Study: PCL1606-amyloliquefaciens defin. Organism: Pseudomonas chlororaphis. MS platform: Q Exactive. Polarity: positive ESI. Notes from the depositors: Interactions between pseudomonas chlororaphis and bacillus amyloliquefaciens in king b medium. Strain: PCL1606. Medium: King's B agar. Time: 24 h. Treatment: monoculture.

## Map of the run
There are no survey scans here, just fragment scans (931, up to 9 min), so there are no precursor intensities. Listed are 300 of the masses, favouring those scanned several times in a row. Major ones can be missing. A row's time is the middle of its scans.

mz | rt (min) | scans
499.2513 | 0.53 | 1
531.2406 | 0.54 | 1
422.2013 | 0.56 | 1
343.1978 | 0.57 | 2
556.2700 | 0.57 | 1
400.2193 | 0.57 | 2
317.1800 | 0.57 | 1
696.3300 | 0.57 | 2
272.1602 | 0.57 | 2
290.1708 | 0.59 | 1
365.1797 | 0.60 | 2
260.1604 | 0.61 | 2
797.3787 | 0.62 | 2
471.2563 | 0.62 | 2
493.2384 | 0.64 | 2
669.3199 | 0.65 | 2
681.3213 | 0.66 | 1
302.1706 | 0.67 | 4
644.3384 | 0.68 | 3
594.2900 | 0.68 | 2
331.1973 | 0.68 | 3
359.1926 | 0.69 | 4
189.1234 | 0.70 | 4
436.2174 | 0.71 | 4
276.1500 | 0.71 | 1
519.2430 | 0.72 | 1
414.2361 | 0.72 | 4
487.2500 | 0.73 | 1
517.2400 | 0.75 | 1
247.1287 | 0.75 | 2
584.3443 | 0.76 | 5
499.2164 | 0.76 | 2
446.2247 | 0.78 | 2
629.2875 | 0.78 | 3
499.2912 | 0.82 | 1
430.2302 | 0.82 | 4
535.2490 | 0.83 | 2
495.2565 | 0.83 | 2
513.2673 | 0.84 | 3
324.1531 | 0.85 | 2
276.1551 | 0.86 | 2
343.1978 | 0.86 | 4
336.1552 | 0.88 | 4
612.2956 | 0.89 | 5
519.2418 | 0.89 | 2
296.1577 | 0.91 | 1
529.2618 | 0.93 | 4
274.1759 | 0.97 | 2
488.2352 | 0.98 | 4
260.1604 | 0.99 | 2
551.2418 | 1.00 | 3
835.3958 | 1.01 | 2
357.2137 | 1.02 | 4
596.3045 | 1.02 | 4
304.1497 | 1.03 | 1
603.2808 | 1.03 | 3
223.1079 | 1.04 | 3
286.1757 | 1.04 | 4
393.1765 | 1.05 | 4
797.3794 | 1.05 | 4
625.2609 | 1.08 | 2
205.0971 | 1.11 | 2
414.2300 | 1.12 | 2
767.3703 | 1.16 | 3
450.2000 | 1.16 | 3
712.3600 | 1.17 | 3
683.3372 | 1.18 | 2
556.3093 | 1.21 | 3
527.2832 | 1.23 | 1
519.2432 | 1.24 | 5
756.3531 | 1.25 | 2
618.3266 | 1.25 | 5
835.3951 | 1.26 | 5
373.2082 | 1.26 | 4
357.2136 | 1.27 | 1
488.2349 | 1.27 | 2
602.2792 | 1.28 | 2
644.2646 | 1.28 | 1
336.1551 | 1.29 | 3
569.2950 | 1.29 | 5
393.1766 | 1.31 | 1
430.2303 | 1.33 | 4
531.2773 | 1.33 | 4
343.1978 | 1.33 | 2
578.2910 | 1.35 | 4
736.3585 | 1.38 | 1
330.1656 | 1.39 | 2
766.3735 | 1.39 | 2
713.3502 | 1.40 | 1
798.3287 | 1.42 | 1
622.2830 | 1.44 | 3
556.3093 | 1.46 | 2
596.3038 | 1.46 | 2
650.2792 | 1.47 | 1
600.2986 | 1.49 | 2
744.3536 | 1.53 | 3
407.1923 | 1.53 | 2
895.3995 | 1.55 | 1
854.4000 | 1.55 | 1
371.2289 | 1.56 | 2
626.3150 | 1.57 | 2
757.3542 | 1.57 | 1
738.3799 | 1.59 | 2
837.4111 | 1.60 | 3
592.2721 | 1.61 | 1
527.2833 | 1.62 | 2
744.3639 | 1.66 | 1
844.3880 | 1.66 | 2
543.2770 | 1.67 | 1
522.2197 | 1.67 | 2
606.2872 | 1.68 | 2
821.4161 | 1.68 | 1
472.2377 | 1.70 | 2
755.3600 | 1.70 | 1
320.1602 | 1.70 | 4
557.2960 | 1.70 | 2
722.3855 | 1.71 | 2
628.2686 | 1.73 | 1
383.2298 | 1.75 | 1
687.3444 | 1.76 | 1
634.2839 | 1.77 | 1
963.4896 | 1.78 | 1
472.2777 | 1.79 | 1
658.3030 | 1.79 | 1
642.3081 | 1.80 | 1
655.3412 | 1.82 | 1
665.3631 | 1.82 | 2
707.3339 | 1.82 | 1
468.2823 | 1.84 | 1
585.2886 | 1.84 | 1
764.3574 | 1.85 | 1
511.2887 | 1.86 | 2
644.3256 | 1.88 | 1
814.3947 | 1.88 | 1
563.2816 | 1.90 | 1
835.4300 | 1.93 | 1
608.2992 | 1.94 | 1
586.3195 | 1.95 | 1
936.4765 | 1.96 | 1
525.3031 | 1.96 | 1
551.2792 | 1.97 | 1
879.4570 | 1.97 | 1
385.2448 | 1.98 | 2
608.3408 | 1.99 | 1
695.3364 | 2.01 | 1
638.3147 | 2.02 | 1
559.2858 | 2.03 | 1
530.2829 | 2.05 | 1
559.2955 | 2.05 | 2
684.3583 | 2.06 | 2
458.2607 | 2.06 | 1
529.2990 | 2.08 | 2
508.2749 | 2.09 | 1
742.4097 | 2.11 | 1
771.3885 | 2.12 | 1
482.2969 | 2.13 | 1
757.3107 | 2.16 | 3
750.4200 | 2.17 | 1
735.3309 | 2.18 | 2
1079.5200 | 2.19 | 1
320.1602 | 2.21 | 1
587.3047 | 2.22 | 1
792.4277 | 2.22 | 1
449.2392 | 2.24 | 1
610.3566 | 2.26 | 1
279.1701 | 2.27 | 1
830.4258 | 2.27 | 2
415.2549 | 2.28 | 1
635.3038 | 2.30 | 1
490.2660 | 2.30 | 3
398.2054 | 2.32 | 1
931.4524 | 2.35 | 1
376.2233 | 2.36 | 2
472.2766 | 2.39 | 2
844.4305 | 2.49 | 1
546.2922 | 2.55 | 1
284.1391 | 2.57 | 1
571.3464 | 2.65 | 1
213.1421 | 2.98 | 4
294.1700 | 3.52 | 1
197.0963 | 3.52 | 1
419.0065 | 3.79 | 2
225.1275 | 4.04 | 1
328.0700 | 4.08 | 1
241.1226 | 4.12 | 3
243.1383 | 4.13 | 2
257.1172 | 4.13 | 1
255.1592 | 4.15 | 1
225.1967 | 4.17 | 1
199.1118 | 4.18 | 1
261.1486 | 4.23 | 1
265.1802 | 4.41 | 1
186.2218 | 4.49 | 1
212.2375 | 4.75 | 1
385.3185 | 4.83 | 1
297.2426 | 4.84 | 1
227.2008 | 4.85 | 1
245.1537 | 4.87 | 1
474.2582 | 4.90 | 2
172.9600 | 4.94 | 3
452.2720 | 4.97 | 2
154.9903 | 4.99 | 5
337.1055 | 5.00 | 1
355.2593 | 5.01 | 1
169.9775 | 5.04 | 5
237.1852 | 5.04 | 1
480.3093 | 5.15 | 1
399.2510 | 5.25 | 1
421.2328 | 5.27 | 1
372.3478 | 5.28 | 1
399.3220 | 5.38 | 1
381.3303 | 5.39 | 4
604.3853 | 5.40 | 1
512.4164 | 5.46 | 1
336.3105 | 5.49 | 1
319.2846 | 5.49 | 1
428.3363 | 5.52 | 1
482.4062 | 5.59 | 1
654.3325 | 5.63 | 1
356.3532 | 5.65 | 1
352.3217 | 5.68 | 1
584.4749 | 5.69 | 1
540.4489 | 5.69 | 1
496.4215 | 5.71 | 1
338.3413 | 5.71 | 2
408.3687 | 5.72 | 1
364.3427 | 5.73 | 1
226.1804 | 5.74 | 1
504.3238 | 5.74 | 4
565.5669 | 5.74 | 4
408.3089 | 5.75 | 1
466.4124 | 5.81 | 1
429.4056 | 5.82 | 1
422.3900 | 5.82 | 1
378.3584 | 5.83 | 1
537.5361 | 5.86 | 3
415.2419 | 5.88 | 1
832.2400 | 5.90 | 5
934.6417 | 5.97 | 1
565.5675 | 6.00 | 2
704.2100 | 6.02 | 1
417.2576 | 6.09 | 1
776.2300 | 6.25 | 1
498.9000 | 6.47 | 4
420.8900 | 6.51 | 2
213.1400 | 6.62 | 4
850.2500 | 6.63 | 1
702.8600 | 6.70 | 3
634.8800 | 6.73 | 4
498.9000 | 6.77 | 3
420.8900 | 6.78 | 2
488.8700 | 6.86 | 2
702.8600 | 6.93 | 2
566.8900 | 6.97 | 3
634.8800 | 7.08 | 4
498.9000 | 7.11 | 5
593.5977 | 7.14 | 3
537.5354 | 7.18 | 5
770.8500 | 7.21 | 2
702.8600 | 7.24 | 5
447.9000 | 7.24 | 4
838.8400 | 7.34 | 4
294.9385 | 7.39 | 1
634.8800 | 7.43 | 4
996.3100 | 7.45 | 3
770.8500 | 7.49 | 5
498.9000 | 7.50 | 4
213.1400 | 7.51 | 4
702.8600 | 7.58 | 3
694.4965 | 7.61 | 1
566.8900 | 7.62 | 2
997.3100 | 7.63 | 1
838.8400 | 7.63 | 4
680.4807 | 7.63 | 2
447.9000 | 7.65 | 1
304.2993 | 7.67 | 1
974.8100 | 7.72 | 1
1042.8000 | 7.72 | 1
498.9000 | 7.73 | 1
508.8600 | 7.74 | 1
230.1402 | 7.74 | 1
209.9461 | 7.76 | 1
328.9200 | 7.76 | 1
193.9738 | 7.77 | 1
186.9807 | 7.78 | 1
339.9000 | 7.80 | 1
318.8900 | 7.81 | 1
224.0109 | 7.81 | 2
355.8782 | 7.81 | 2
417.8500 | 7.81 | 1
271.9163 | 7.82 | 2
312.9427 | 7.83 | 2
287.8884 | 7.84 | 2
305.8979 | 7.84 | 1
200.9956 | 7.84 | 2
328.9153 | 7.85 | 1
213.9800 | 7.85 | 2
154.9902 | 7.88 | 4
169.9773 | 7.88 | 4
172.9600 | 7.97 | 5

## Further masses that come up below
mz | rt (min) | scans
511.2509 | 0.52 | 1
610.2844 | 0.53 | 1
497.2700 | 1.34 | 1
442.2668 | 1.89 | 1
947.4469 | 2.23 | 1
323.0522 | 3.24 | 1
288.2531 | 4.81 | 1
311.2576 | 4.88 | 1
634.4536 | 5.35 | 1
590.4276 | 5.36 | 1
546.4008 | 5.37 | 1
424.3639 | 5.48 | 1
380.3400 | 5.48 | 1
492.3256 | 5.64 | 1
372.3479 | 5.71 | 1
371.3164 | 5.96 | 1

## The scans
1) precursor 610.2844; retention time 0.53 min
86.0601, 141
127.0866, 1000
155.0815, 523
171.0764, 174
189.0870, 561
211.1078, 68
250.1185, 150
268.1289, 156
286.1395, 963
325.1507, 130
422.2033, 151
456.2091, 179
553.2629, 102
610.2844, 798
[M+H]+ of C26H39N7O10; a weak lead is NCC(=O)N1CCCC1C(=O)N1CC(O)CC1C(=O)NCC(=O)N1CCCC1C(=O)N1CC(O)CC1C(=O)NCC(=O)O or something close to it.

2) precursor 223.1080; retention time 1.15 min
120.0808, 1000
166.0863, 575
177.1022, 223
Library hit: Glycyl-L-phenylalanine; C11H14N2O3; [M+H]+; NCC(=O)NC(Cc1ccccc1)C(=O)O. Class: Carboxylic acids and derivatives.

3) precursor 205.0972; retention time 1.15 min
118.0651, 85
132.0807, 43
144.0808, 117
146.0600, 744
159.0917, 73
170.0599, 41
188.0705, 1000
Putatively Tryptophan (C11H12N2O2, [M+H]+): NC(Cc1c[nH]c2ccccc12)C(=O)O Alternative with the same formula: O=C(O)CNCc1c[nH]c2ccccc12. (Organoheterocyclic compounds / Indoles and derivatives)

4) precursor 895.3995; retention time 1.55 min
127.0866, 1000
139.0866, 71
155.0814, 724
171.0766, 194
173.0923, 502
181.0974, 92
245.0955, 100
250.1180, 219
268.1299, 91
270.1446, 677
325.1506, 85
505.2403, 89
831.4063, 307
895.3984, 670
[M+H]+ of C38H58N10O13S; a weak lead is CSCCC(NC(=O)C1CCCN1C(=O)CNC(=O)C1CC(O)CN1C(=O)C1CCCN1C(=O)CNC(=O)C1CC(O)CN1C(=O)C1CCCN1C(=O)CN)C(=O)NCC(=O)O or something close to it.

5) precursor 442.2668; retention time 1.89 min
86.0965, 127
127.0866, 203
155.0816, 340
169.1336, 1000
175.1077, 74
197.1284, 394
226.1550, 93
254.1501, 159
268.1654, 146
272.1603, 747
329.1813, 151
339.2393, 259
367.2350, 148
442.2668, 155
[M+H]+ of C20H35N5O6; a weak lead is CCC(C)C(N)C(=O)N1CCCC1C(=O)NCC(=O)NC(C(=O)NCC(=O)O)C(C)C or something close to it. Likely class: Polypeptides.

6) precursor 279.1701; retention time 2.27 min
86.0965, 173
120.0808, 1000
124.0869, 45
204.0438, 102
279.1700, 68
[M+H]+ of C15H22N2O3; a weak lead is H-Phe-Leu-OH, CC(C)CC(NC(=O)C(N)Cc1ccccc1)C(=O)O or something close to it. Likely class: Carboxylic acids and derivatives.

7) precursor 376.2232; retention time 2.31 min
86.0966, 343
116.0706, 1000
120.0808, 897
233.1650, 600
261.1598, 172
[M+H]+ of C20H29N3O4; a weak lead is Leu-Phe-Pro, CC(C)CC(N)C(=O)NC(Cc1ccccc1)C(=O)N1CCCC1C(=O)O or something close to it. Likely class: Carboxylic acids and derivatives.
Candidates for C20H29N3O4 [M+H]+, with the chance of each:
  Leu-Phe-Pro, CC(C)CC(N)C(=O)NC(Cc1ccccc1)C(=O)N1CCCC1C(=O)O, p=0.25
  Ile-Phe-Pro, CCC(C)C(N)C(=O)NC(Cc1ccccc1)C(=O)N1CCCC1C(=O)O, p=0.09
  Phe-Leu-Pro, CC(C)CC(NC(=O)C(N)Cc1ccccc1)C(=O)N1CCCC1C(=O)O, p=0.04
  Phe-Ile-Pro, CCC(C)C(NC(=O)C(N)Cc1ccccc1)C(=O)N1CCCC1C(=O)O, p=0.04
  none of these, p=0.58

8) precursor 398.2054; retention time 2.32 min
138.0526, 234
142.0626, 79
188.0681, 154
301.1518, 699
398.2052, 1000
Elutes with scan 7, and the two masses fit one molecule, C20H29N3O4, as [M+H]+ there and [M+Na]+ here. From this scan alone: [M+Na]+ of C20H29N3O4; a weak lead is Phe-Leu-Pro, CC(C)CC(NC(=O)C(N)Cc1ccccc1)C(=O)N1CCCC1C(=O)O or something close to it. Likely class: Carboxylic acids and derivatives.
Candidates for C20H29N3O4 [M+Na]+, with the chance of each:
  Phe-Ile-Pro, CCC(C)C(NC(=O)C(N)Cc1ccccc1)C(=O)N1CCCC1C(=O)O, p=0.10
  Phe-Leu-Pro, CC(C)CC(NC(=O)C(N)Cc1ccccc1)C(=O)N1CCCC1C(=O)O, p=0.10
  none of these, p=0.80

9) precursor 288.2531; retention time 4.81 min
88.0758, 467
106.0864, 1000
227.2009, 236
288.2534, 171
[M+H]+ of C16H33NO3: Lauryl diethanolamide, CCCCCCCCCCCC(=O)N(CCO)CCO, or an isomer much like it. Likely class: Fatty Acyls.
Candidates for C16H33NO3 [M+H]+, with the chance of each:
  Lauryl diethanolamide, CCCCCCCCCCCC(=O)N(CCO)CCO, p=0.16
  none of these, p=0.84

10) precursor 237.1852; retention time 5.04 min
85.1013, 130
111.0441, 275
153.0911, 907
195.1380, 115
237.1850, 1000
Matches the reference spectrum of 2-n-hexyl-5-n-propylresorcinol. Formula C15H24O2, ion [M+H]+, structure CCCCCCc1c(O)cc(CCC)cc1O. Class: Benzene and substituted derivatives.

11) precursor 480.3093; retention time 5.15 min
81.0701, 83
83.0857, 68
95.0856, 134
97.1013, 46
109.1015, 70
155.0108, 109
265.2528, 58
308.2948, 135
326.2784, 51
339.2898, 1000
Fragments are those of a lysophosphatidylethanolamine. Mass fits LPE 18:1, C23H46NO7P, as [M+H]+.

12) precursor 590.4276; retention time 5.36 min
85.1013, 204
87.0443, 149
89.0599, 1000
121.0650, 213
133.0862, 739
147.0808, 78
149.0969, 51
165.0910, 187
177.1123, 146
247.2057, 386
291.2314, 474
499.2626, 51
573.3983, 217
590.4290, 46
[M+NH4]+ of C31H56O9; a weak lead is CCCCCCCCCc1ccc(OCCOCCOCCOCCOCCOCCOCCOCCO)cc1 or something close to it. Likely class: Phenol ethers.
Candidates for C31H56O9 [M+NH4]+, with the chance of each:
  CCCCCCCCCc1ccc(OCCOCCOCCOCCOCCOCCOCCOCCO)cc1, p=0.30
  CCCCCCC(C)(C)c1ccc(OCCOCCOCCOCCOCCOCCOCCOCCO)cc1, p=0.20
  none of these, p=0.50

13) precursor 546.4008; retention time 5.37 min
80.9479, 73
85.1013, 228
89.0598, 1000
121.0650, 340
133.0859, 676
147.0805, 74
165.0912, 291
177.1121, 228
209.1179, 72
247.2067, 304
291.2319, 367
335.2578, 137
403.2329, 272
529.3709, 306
[M+NH4]+ of C29H52O8; a weak lead is CCCCCCCCCc1ccc(OCCOCCOCCOCCOCCOCCOCCO)cc1 or something close to it. Likely class: Benzene and substituted derivatives.
Candidates for C29H52O8 [M+NH4]+, with the chance of each:
  CCCCCCCCCc1ccc(OCCOCCOCCOCCOCCOCCOCCO)cc1, p=0.22
  CCCCCCC(C)(C)c1ccc(OCCOCCOCCOCCOCCOCCOCCO)cc1, p=0.18
  none of these, p=0.60

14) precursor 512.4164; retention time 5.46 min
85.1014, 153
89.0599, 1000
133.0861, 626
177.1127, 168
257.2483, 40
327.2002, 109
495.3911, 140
[M+NH4]+ of C26H54O8; a weak lead is Dodecylheptaglycol, CCCCCCCCCCCCOCCOCCOCCOCCOCCOCCOCCO or something close to it. Likely class: Organooxygen compounds.

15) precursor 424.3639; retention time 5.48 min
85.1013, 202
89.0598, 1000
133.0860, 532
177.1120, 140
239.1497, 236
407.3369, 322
Likely Laureth-5, CCCCCCCCCCCCOCCOCCOCCOCCOCCO or a close isomer (C22H46O6, [M+NH4]+). Likely class: Organooxygen compounds.

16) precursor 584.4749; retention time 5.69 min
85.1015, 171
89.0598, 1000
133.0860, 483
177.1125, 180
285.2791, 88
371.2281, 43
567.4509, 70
[M+NH4]+ of C30H62O9; a weak lead is CCCCCCCCCCCCCCOCCOCCOCCOCCOCCOCCOCCOCCO or something close to it. Likely class: Organooxygen compounds.

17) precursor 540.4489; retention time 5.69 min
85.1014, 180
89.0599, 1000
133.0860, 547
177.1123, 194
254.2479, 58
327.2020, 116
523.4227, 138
[M+NH4]+ of C28H58O8; a weak lead is CCCCCCCCCCCCCCOCCOCCOCCOCCOCCOCCOCCO or something close to it. Likely class: Organooxygen compounds.

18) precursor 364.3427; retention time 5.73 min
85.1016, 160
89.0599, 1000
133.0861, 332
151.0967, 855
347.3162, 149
[M+NH4]+ of C20H42O4; a weak lead is 2-[2-(2-tetradecoxyethoxy)ethoxy]ethanol, CCCCCCCCCCCCCCOCCOCCOCCO or something close to it. Likely class: Organooxygen compounds.

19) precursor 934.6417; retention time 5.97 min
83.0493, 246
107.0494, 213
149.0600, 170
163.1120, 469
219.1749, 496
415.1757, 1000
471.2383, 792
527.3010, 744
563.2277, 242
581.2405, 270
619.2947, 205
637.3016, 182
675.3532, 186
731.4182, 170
Likely CC(C)(C)c1cc(CCC(=O)OCC(CO)(COC(=O)CCc2cc(C(C)(C)C)c(O)c(C(C)(C)C)c2)COC(=O)CCc2cc(C(C)(C)C)c(O)c(C(C)(C)C)c2)cc(C(C)(C)C)c1O (C56H84O10, [M+NH4]+).
Candidates for C56H84O10 [M+NH4]+, with the chance of each:
  CC(C)(C)c1cc(CCC(=O)OCC(CO)(COC(=O)CCc2cc(C(C)(C)C)c(O)c(C(C)(C)C)c2)COC(=O)CCc2cc(C(C)(C)C)c(O)c(C(C)(C)C)c2)cc(C(C)(C)C)c1O, p=0.74
  none of these, p=0.26

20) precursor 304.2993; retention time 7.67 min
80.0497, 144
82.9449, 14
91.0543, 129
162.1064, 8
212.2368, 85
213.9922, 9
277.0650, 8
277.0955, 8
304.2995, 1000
[M]+ of C21H38N; a weak lead is Benzododecinium, CCCCCCCCCCCC[N+](C)(C)Cc1ccccc1 or something close to it.

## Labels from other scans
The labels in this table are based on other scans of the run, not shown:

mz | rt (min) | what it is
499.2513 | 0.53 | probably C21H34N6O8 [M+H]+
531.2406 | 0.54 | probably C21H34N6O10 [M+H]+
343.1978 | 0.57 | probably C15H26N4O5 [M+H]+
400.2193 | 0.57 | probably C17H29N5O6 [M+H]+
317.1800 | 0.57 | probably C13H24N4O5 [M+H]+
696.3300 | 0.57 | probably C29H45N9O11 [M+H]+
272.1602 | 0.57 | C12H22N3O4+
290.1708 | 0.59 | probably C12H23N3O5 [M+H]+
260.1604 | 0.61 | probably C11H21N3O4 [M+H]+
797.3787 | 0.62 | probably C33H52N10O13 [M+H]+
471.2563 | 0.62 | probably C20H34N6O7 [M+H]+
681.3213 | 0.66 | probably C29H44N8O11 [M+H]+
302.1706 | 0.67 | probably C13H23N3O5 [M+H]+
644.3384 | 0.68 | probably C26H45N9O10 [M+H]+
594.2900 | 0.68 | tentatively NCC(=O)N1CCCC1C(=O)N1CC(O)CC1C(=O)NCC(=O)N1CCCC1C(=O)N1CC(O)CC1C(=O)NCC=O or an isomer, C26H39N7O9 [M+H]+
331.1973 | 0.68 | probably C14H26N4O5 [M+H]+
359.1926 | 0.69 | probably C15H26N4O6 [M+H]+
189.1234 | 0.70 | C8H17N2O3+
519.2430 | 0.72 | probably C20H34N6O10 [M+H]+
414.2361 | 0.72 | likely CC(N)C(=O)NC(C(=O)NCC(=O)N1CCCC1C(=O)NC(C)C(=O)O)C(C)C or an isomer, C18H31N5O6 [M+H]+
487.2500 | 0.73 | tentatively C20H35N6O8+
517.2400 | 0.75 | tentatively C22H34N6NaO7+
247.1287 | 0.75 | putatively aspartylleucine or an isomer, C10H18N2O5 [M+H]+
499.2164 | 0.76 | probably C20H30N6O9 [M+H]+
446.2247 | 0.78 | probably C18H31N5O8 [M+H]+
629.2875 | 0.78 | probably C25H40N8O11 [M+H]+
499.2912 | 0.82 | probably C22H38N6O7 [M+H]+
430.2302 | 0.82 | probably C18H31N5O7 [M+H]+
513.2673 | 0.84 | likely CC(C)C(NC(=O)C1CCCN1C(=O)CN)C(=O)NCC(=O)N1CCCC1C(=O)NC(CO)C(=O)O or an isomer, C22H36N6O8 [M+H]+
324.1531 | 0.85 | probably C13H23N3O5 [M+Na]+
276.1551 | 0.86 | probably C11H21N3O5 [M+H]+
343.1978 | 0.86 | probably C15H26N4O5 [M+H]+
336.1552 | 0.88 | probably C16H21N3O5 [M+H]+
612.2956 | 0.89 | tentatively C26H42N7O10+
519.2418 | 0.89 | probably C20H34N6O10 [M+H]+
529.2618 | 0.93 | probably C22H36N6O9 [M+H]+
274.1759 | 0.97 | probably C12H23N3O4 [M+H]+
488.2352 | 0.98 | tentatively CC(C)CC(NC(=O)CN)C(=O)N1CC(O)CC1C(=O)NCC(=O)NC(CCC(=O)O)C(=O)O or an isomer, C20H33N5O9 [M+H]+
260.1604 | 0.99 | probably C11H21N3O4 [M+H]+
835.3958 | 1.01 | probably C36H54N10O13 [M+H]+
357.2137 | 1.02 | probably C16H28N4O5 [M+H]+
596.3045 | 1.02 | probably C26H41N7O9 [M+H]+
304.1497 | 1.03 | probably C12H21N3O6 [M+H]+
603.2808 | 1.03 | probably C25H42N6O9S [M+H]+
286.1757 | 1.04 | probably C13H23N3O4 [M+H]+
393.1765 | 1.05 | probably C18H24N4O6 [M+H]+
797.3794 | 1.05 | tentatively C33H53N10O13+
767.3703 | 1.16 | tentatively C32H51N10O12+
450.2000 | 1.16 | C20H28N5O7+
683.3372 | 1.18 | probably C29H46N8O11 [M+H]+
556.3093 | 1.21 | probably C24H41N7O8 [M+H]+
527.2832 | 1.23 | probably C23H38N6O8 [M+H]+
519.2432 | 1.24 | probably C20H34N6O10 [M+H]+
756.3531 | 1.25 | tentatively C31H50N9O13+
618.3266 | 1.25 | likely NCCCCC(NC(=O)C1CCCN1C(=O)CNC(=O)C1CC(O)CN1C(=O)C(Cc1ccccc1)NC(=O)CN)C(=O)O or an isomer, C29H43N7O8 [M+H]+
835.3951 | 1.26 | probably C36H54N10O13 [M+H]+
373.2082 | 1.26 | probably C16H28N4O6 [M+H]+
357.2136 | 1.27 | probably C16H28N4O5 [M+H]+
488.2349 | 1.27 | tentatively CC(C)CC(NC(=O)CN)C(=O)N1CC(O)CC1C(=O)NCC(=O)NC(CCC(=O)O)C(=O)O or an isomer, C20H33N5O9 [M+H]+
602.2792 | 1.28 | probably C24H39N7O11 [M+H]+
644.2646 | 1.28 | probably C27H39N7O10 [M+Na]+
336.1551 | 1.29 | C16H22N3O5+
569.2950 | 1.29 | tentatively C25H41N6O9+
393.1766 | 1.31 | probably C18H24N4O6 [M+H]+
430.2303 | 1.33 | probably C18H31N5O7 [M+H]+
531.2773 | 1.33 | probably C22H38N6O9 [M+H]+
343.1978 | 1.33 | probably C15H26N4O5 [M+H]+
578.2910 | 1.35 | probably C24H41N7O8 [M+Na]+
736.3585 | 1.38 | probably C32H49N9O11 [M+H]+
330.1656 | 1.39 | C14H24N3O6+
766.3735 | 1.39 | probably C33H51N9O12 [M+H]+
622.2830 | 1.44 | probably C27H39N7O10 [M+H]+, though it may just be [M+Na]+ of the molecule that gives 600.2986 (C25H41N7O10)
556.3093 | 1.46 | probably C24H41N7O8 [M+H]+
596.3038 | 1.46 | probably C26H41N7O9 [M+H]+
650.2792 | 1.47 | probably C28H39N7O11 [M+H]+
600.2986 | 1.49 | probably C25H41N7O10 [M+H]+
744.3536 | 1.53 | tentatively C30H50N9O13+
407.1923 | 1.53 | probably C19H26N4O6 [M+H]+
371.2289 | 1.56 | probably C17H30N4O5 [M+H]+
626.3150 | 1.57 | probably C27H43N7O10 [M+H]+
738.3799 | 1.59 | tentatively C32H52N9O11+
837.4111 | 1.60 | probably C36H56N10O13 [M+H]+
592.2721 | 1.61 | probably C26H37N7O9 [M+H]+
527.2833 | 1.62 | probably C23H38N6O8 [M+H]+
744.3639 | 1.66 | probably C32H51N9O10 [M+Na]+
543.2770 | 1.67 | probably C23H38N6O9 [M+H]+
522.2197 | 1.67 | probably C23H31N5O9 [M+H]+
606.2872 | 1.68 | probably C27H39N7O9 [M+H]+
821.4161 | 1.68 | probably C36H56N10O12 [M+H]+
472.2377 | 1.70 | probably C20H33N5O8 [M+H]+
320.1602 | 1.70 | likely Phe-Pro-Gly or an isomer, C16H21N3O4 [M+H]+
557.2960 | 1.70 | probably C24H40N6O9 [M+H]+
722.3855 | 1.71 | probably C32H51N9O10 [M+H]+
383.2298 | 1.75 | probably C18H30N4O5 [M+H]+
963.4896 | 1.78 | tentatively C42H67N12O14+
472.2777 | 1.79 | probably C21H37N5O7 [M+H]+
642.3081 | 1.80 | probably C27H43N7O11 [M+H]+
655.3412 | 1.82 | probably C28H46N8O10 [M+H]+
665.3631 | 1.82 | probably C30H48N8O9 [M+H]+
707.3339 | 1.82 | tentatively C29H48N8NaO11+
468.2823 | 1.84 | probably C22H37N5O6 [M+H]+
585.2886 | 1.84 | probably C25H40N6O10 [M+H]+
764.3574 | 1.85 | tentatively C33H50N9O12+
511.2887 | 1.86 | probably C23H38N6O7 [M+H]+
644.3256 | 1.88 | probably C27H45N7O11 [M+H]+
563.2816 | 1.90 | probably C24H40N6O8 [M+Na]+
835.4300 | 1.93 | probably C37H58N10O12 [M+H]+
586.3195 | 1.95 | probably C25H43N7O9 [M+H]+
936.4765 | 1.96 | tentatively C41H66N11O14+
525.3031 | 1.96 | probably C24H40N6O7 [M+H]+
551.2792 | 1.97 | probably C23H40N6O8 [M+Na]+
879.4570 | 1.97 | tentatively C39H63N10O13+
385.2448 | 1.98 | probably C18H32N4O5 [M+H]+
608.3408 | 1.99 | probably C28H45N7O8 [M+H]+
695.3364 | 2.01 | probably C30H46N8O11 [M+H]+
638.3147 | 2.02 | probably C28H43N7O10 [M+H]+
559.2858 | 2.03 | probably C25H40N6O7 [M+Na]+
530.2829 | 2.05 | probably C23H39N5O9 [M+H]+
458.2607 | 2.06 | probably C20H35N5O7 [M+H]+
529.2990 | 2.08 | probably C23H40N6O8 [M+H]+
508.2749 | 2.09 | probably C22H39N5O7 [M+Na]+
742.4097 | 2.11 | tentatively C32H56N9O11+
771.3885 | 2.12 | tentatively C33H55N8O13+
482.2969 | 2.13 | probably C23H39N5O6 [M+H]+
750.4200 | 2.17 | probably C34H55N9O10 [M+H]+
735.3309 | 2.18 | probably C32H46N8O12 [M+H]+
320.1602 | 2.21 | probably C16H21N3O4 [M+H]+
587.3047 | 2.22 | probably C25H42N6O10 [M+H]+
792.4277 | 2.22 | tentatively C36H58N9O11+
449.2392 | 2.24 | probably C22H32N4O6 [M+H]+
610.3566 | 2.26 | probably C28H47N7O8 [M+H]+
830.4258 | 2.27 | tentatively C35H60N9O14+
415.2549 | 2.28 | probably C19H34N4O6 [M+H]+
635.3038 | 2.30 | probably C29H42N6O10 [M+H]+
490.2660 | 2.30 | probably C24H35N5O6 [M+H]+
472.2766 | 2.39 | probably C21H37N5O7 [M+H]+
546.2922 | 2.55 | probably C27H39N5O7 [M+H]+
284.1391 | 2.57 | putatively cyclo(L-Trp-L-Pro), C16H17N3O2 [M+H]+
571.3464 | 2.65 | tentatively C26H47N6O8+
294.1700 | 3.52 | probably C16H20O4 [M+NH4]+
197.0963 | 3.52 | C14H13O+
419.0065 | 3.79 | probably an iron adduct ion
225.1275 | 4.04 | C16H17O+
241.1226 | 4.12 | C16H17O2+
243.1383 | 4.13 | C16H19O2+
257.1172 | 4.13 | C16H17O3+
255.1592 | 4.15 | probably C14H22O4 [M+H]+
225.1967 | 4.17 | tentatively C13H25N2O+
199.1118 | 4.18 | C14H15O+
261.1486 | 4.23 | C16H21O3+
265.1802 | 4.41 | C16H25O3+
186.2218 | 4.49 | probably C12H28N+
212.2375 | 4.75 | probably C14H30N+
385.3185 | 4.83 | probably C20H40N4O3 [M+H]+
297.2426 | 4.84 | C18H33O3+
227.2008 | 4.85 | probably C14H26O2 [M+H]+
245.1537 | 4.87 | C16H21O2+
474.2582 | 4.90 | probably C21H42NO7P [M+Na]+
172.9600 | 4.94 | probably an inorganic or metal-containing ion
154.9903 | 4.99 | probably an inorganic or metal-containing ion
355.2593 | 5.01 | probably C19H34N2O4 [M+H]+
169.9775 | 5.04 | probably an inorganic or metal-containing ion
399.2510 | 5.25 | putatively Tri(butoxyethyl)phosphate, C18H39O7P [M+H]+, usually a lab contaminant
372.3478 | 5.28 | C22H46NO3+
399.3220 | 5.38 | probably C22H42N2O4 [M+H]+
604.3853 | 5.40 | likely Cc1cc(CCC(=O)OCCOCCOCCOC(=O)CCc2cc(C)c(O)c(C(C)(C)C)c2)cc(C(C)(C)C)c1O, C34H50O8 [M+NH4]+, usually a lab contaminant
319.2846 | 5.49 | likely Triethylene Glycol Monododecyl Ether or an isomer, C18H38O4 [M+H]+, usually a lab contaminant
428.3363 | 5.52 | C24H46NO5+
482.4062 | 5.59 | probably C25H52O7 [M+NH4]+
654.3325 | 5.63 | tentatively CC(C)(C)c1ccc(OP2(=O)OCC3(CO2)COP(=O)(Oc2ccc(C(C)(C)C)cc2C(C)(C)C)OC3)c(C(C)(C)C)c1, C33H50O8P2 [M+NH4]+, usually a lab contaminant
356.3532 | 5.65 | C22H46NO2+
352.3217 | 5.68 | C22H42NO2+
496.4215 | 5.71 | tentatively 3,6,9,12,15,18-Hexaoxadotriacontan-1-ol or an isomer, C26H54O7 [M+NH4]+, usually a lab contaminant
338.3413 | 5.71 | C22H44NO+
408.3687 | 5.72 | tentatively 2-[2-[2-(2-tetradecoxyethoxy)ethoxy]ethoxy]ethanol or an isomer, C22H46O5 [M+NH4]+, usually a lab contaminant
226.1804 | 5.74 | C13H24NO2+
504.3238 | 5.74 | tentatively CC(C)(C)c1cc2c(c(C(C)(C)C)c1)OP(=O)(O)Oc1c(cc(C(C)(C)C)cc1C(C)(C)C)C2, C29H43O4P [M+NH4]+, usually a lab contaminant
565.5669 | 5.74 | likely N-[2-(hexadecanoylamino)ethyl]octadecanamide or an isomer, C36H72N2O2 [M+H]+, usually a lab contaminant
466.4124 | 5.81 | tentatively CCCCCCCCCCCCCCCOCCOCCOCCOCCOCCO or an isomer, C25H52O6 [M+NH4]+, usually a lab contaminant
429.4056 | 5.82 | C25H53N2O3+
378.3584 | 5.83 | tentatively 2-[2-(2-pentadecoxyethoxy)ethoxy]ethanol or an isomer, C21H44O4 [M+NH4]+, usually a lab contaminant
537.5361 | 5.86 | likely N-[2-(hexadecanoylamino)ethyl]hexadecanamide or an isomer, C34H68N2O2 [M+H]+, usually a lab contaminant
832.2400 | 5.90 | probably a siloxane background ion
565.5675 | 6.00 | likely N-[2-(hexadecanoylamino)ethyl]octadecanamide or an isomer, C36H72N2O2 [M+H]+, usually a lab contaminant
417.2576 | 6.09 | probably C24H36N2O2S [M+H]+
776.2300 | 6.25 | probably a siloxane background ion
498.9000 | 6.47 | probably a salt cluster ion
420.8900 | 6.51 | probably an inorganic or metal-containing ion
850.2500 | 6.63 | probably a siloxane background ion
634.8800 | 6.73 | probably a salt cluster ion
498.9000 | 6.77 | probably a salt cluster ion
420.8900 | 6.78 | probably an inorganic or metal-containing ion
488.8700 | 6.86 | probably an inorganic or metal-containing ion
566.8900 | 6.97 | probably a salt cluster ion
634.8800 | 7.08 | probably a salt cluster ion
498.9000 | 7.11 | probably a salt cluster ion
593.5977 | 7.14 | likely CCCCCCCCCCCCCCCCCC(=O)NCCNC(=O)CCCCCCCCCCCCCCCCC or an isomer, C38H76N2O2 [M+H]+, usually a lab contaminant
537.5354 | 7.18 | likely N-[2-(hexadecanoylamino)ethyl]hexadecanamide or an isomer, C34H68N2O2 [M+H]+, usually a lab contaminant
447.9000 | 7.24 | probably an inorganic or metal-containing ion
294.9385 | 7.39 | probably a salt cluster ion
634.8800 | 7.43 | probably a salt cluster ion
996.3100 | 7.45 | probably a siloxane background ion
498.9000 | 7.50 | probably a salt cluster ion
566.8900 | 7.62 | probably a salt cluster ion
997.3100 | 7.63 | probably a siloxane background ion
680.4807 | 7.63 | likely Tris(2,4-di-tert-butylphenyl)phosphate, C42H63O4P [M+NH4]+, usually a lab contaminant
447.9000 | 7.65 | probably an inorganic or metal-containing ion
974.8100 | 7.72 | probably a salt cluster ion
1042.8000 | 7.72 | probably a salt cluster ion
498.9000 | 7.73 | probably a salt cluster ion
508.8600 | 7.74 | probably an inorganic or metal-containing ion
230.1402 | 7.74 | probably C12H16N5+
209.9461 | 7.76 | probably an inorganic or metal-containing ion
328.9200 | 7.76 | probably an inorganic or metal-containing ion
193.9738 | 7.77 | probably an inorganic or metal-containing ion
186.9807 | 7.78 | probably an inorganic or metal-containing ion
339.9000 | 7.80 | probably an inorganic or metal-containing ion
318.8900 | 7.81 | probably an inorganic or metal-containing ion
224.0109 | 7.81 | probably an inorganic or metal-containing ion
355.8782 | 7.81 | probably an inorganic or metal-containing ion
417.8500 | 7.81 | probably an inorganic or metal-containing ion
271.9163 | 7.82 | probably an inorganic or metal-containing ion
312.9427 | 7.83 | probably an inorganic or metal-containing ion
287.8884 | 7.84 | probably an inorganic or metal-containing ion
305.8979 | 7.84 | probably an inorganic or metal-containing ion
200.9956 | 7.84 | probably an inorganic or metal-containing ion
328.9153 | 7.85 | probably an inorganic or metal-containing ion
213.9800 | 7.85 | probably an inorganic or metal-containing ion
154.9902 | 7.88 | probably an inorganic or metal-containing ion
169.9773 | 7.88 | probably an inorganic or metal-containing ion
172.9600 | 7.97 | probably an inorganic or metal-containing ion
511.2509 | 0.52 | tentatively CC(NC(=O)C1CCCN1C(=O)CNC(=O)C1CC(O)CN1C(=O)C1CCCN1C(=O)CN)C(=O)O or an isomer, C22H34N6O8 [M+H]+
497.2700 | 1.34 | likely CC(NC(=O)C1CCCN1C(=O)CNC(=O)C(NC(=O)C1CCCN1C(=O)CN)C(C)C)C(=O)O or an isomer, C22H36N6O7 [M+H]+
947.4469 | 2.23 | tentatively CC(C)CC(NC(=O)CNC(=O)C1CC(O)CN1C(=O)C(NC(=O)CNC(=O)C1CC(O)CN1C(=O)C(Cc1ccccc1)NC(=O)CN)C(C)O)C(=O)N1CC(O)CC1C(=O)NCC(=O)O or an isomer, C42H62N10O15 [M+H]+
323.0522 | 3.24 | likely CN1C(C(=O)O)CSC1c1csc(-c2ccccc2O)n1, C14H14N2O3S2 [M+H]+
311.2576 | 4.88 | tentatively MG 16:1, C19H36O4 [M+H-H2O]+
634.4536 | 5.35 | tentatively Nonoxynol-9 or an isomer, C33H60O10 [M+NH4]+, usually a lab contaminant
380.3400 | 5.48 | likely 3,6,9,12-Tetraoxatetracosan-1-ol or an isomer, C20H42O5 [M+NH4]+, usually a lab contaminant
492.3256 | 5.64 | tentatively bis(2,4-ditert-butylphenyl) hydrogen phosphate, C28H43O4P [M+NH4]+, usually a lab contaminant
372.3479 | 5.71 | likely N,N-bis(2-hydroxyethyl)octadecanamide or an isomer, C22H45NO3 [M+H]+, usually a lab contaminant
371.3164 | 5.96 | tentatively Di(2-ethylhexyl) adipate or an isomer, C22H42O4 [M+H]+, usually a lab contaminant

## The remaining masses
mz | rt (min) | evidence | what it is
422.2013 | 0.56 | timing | probably [M+Na]+ of the molecule that gives 400.2193 (C17H29N5O6)
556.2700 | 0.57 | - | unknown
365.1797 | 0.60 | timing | probably [M+Na]+ of the molecule that gives 343.1978 (C15H26N4O5)
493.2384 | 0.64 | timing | probably [M+Na]+ of the molecule that gives 471.2563 (C20H34N6O7)
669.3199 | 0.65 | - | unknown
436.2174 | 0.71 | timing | probably [M+Na]+ of the molecule that gives 414.2361 (C18H31N5O6)
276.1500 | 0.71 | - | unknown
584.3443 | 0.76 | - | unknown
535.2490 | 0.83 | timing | probably [M+Na]+ of the molecule that gives 513.2673 (C22H36N6O8)
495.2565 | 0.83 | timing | probably [M+H-H2O]+ of the molecule that gives 513.2673 (C22H36N6O8)
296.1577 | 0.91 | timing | probably [M+Na]+ of the molecule that gives 274.1759 (C12H23N3O4)
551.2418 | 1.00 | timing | probably [M+Na]+ of the molecule that gives 529.2618 (C22H36N6O9)
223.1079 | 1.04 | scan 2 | putatively Glycyl-L-phenylalanine, C11H14N2O3 [M+H]+
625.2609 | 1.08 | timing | probably [M+Na]+ of the molecule that gives 603.2808 (C25H42N6O9S)
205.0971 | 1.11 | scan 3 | putatively Tryptophan or an isomer, C11H12N2O2 [M+H]+
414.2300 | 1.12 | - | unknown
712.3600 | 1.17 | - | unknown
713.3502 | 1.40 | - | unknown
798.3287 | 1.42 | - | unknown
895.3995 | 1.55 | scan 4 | tentatively CSCCC(NC(=O)C1CCCN1C(=O)CNC(=O)C1CC(O)CN1C(=O)C1CCCN1C(=O)CNC(=O)C1CC(O)CN1C(=O)C1CCCN1C(=O)CN)C(=O)NCC(=O)O or an isomer, C38H58N10O13S [M+H]+
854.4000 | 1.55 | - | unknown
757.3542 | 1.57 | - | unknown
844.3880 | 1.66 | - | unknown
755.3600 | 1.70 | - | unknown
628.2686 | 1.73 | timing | probably [M+Na]+ of the molecule that gives 606.2872 (C27H39N7O9)
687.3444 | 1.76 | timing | probably [M+Na]+ of the molecule that gives 665.3631 (C30H48N8O9)
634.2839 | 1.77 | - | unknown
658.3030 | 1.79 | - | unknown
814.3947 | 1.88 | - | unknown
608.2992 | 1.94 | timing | probably [M+Na]+ of the molecule that gives 586.3195 (C25H43N7O9)
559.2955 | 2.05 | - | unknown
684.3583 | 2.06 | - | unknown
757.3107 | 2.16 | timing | probably [M+Na]+ of the molecule that gives 735.3309 (C32H46N8O12)
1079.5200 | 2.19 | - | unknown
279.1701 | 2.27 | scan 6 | tentatively H-Phe-Leu-OH or an isomer, C15H22N2O3 [M+H]+
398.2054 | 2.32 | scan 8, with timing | tentatively Phe-Leu-Pro or an isomer, C20H29N3O4 [M+Na]+, though it may just be [M+Na]+ of the molecule that gives 376.2233 (tentatively Leu-Phe-Pro or an isomer)
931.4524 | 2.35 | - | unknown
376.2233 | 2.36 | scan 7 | tentatively Leu-Phe-Pro or an isomer, C20H29N3O4 [M+H]+
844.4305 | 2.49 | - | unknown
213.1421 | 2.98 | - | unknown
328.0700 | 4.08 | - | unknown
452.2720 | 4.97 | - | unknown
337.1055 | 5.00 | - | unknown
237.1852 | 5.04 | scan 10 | putatively 2-n-hexyl-5-n-propylresorcinol, C15H24O2 [M+H]+
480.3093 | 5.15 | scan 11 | LPE 18:1, C23H46NO7P [M+H]+
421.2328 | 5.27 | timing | probably [M+Na]+ of the molecule that gives 399.2510 (putatively Tri(butoxyethyl)phosphate), usually a lab contaminant
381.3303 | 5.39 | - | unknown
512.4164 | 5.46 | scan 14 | tentatively Dodecylheptaglycol or an isomer, C26H54O8 [M+NH4]+, usually a lab contaminant
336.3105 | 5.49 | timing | probably [M+NH4]+ of the molecule that gives 319.2846 (likely Triethylene Glycol Monododecyl Ether or an isomer), usually a lab contaminant
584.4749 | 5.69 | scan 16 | tentatively CCCCCCCCCCCCCCOCCOCCOCCOCCOCCOCCOCCOCCO or an isomer, C30H62O9 [M+NH4]+, usually a lab contaminant
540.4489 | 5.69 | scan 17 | tentatively CCCCCCCCCCCCCCOCCOCCOCCOCCOCCOCCOCCO or an isomer, C28H58O8 [M+NH4]+, usually a lab contaminant
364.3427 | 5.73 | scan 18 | tentatively 2-[2-(2-tetradecoxyethoxy)ethoxy]ethanol or an isomer, C20H42O4 [M+NH4]+, usually a lab contaminant
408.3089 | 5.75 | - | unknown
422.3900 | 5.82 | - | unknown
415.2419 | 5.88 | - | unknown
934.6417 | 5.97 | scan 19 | likely CC(C)(C)c1cc(CCC(=O)OCC(CO)(COC(=O)CCc2cc(C(C)(C)C)c(O)c(C(C)(C)C)c2)COC(=O)CCc2cc(C(C)(C)C)c(O)c(C(C)(C)C)c2)cc(C(C)(C)C)c1O, C56H84O10 [M+NH4]+, usually a lab contaminant
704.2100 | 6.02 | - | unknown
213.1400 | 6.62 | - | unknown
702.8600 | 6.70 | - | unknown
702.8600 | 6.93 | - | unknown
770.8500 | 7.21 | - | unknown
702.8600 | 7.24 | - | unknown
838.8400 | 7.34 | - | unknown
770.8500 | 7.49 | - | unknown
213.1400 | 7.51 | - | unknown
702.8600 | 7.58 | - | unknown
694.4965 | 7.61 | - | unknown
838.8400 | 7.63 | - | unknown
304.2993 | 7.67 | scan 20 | tentatively Benzododecinium or an isomer, C21H38N [M]+, usually a lab contaminant
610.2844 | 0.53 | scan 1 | tentatively NCC(=O)N1CCCC1C(=O)N1CC(O)CC1C(=O)NCC(=O)N1CCCC1C(=O)N1CC(O)CC1C(=O)NCC(=O)O or an isomer, C26H39N7O10 [M+H]+
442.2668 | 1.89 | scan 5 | tentatively CCC(C)C(N)C(=O)N1CCCC1C(=O)NCC(=O)NC(C(=O)NCC(=O)O)C(C)C or an isomer, C20H35N5O6 [M+H]+
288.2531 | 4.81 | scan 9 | Lauryl diethanolamide or an isomer, C16H33NO3 [M+H]+, usually a lab contaminant
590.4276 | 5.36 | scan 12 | tentatively CCCCCCCCCc1ccc(OCCOCCOCCOCCOCCOCCOCCOCCO)cc1 or an isomer, C31H56O9 [M+NH4]+, usually a lab contaminant
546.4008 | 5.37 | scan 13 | tentatively CCCCCCCCCc1ccc(OCCOCCOCCOCCOCCOCCOCCO)cc1 or an isomer, C29H52O8 [M+NH4]+, usually a lab contaminant
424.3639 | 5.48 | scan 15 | likely Laureth-5 or an isomer, C22H46O6 [M+NH4]+, usually a lab contaminant

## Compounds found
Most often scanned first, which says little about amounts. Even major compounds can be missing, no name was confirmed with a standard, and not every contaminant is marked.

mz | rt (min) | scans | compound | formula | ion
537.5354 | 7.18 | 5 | likely N-[2-(hexadecanoylamino)ethyl]hexadecanamide or an isomer, usually a lab contaminant | C34H68N2O2 | [M+H]+
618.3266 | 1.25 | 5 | likely NCCCCC(NC(=O)C1CCCN1C(=O)CNC(=O)C1CC(O)CN1C(=O)C(Cc1ccccc1)NC(=O)CN)C(=O)O or an isomer | C29H43N7O8 | [M+H]+
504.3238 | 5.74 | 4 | tentatively CC(C)(C)c1cc2c(c(C(C)(C)C)c1)OP(=O)(O)Oc1c(cc(C(C)(C)C)cc1C(C)(C)C)C2, usually a lab contaminant | C29H43O4P | [M+NH4]+
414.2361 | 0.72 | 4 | likely CC(N)C(=O)NC(C(=O)NCC(=O)N1CCCC1C(=O)NC(C)C(=O)O)C(C)C or an isomer | C18H31N5O6 | [M+H]+
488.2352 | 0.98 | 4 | tentatively CC(C)CC(NC(=O)CN)C(=O)N1CC(O)CC1C(=O)NCC(=O)NC(CCC(=O)O)C(=O)O or an isomer | C20H33N5O9 | [M+H]+
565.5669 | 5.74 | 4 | likely N-[2-(hexadecanoylamino)ethyl]octadecanamide or an isomer, usually a lab contaminant | C36H72N2O2 | [M+H]+
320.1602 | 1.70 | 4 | likely Phe-Pro-Gly or an isomer | C16H21N3O4 | [M+H]+
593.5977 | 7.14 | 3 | likely CCCCCCCCCCCCCCCCCC(=O)NCCNC(=O)CCCCCCCCCCCCCCCCC or an isomer, usually a lab contaminant | C38H76N2O2 | [M+H]+
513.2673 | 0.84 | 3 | likely CC(C)C(NC(=O)C1CCCN1C(=O)CN)C(=O)NCC(=O)N1CCCC1C(=O)NC(CO)C(=O)O or an isomer | C22H36N6O8 | [M+H]+
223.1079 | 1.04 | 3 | putatively Glycyl-L-phenylalanine | C11H14N2O3 | [M+H]+
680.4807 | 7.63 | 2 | likely Tris(2,4-di-tert-butylphenyl)phosphate, usually a lab contaminant | C42H63O4P | [M+NH4]+
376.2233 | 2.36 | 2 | tentatively Leu-Phe-Pro or an isomer | C20H29N3O4 | [M+H]+
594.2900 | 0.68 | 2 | tentatively NCC(=O)N1CCCC1C(=O)N1CC(O)CC1C(=O)NCC(=O)N1CCCC1C(=O)N1CC(O)CC1C(=O)NCC=O or an isomer | C26H39N7O9 | [M+H]+
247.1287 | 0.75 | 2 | putatively aspartylleucine or an isomer | C10H18N2O5 | [M+H]+
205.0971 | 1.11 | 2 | putatively Tryptophan or an isomer | C11H12N2O2 | [M+H]+
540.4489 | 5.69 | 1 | tentatively CCCCCCCCCCCCCCOCCOCCOCCOCCOCCOCCOCCO or an isomer, usually a lab contaminant | C28H58O8 | [M+NH4]+
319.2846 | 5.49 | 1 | likely Triethylene Glycol Monododecyl Ether or an isomer, usually a lab contaminant | C18H38O4 | [M+H]+
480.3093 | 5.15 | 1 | LPE 18:1 | C23H46NO7P | [M+H]+
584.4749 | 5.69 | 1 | tentatively CCCCCCCCCCCCCCOCCOCCOCCOCCOCCOCCOCCOCCO or an isomer, usually a lab contaminant | C30H62O9 | [M+NH4]+
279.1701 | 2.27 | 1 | tentatively H-Phe-Leu-OH or an isomer | C15H22N2O3 | [M+H]+
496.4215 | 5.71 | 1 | tentatively 3,6,9,12,15,18-Hexaoxadotriacontan-1-ol or an isomer, usually a lab contaminant | C26H54O7 | [M+NH4]+
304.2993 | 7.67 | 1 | tentatively Benzododecinium or an isomer, usually a lab contaminant | C21H38N | [M]+
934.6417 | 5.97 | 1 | likely CC(C)(C)c1cc(CCC(=O)OCC(CO)(COC(=O)CCc2cc(C(C)(C)C)c(O)c(C(C)(C)C)c2)COC(=O)CCc2cc(C(C)(C)C)c(O)c(C(C)(C)C)c2)cc(C(C)(C)C)c1O, usually a lab contaminant | C56H84O10 | [M+NH4]+
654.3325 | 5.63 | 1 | tentatively CC(C)(C)c1ccc(OP2(=O)OCC3(CO2)COP(=O)(Oc2ccc(C(C)(C)C)cc2C(C)(C)C)OC3)c(C(C)(C)C)c1, usually a lab contaminant | C33H50O8P2 | [M+NH4]+
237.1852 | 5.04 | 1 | putatively 2-n-hexyl-5-n-propylresorcinol | C15H24O2 | [M+H]+
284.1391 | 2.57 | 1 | putatively cyclo(L-Trp-L-Pro) | C16H17N3O2 | [M+H]+
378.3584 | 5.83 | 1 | tentatively 2-[2-(2-pentadecoxyethoxy)ethoxy]ethanol or an isomer, usually a lab contaminant | C21H44O4 | [M+NH4]+
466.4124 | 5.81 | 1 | tentatively CCCCCCCCCCCCCCCOCCOCCOCCOCCOCCO or an isomer, usually a lab contaminant | C25H52O6 | [M+NH4]+
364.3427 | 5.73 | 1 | tentatively 2-[2-(2-tetradecoxyethoxy)ethoxy]ethanol or an isomer, usually a lab contaminant | C20H42O4 | [M+NH4]+
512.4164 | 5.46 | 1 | tentatively Dodecylheptaglycol or an isomer, usually a lab contaminant | C26H54O8 | [M+NH4]+
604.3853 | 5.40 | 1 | likely Cc1cc(CCC(=O)OCCOCCOCCOC(=O)CCc2cc(C)c(O)c(C(C)(C)C)c2)cc(C(C)(C)C)c1O, usually a lab contaminant | C34H50O8 | [M+NH4]+
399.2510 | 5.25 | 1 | putatively Tri(butoxyethyl)phosphate, usually a lab contaminant | C18H39O7P | [M+H]+
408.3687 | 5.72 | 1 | tentatively 2-[2-[2-(2-tetradecoxyethoxy)ethoxy]ethoxy]ethanol or an isomer, usually a lab contaminant | C22H46O5 | [M+NH4]+
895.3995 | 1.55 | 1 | tentatively CSCCC(NC(=O)C1CCCN1C(=O)CNC(=O)C1CC(O)CN1C(=O)C1CCCN1C(=O)CNC(=O)C1CC(O)CN1C(=O)C1CCCN1C(=O)CN)C(=O)NCC(=O)O or an isomer | C38H58N10O13S | [M+H]+
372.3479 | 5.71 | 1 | likely N,N-bis(2-hydroxyethyl)octadecanamide or an isomer, usually a lab contaminant | C22H45NO3 | [M+H]+
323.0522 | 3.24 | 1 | likely CN1C(C(=O)O)CSC1c1csc(-c2ccccc2O)n1 | C14H14N2O3S2 | [M+H]+
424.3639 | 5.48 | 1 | likely Laureth-5 or an isomer, usually a lab contaminant | C22H46O6 | [M+NH4]+
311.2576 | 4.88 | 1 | tentatively MG 16:1 | C19H36O4 | [M+H-H2O]+
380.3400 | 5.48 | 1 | likely 3,6,9,12-Tetraoxatetracosan-1-ol or an isomer, usually a lab contaminant | C20H42O5 | [M+NH4]+
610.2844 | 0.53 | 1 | tentatively NCC(=O)N1CCCC1C(=O)N1CC(O)CC1C(=O)NCC(=O)N1CCCC1C(=O)N1CC(O)CC1C(=O)NCC(=O)O or an isomer | C26H39N7O10 | [M+H]+
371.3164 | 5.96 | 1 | tentatively Di(2-ethylhexyl) adipate or an isomer, usually a lab contaminant | C22H42O4 | [M+H]+
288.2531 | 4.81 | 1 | Lauryl diethanolamide or an isomer, usually a lab contaminant | C16H33NO3 | [M+H]+
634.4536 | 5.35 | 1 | tentatively Nonoxynol-9 or an isomer, usually a lab contaminant | C33H60O10 | [M+NH4]+
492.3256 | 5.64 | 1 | tentatively bis(2,4-ditert-butylphenyl) hydrogen phosphate, usually a lab contaminant | C28H43O4P | [M+NH4]+
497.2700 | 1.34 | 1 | likely CC(NC(=O)C1CCCN1C(=O)CNC(=O)C(NC(=O)C1CCCN1C(=O)CN)C(C)C)C(=O)O or an isomer | C22H36N6O7 | [M+H]+
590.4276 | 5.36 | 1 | tentatively CCCCCCCCCc1ccc(OCCOCCOCCOCCOCCOCCOCCOCCO)cc1 or an isomer, usually a lab contaminant | C31H56O9 | [M+NH4]+
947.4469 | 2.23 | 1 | tentatively CC(C)CC(NC(=O)CNC(=O)C1CC(O)CN1C(=O)C(NC(=O)CNC(=O)C1CC(O)CN1C(=O)C(Cc1ccccc1)NC(=O)CN)C(C)O)C(=O)N1CC(O)CC1C(=O)NCC(=O)O or an isomer | C42H62N10O15 | [M+H]+
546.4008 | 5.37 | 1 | tentatively CCCCCCCCCc1ccc(OCCOCCOCCOCCOCCOCCOCCO)cc1 or an isomer, usually a lab contaminant | C29H52O8 | [M+NH4]+
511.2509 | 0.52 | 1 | tentatively CC(NC(=O)C1CCCN1C(=O)CNC(=O)C1CC(O)CN1C(=O)C1CCCN1C(=O)CN)C(=O)O or an isomer | C22H34N6O8 | [M+H]+
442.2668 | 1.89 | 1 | tentatively CCC(C)C(N)C(=O)N1CCCC1C(=O)NCC(=O)NC(C(=O)NCC(=O)O)C(C)C or an isomer | C20H35N5O6 | [M+H]+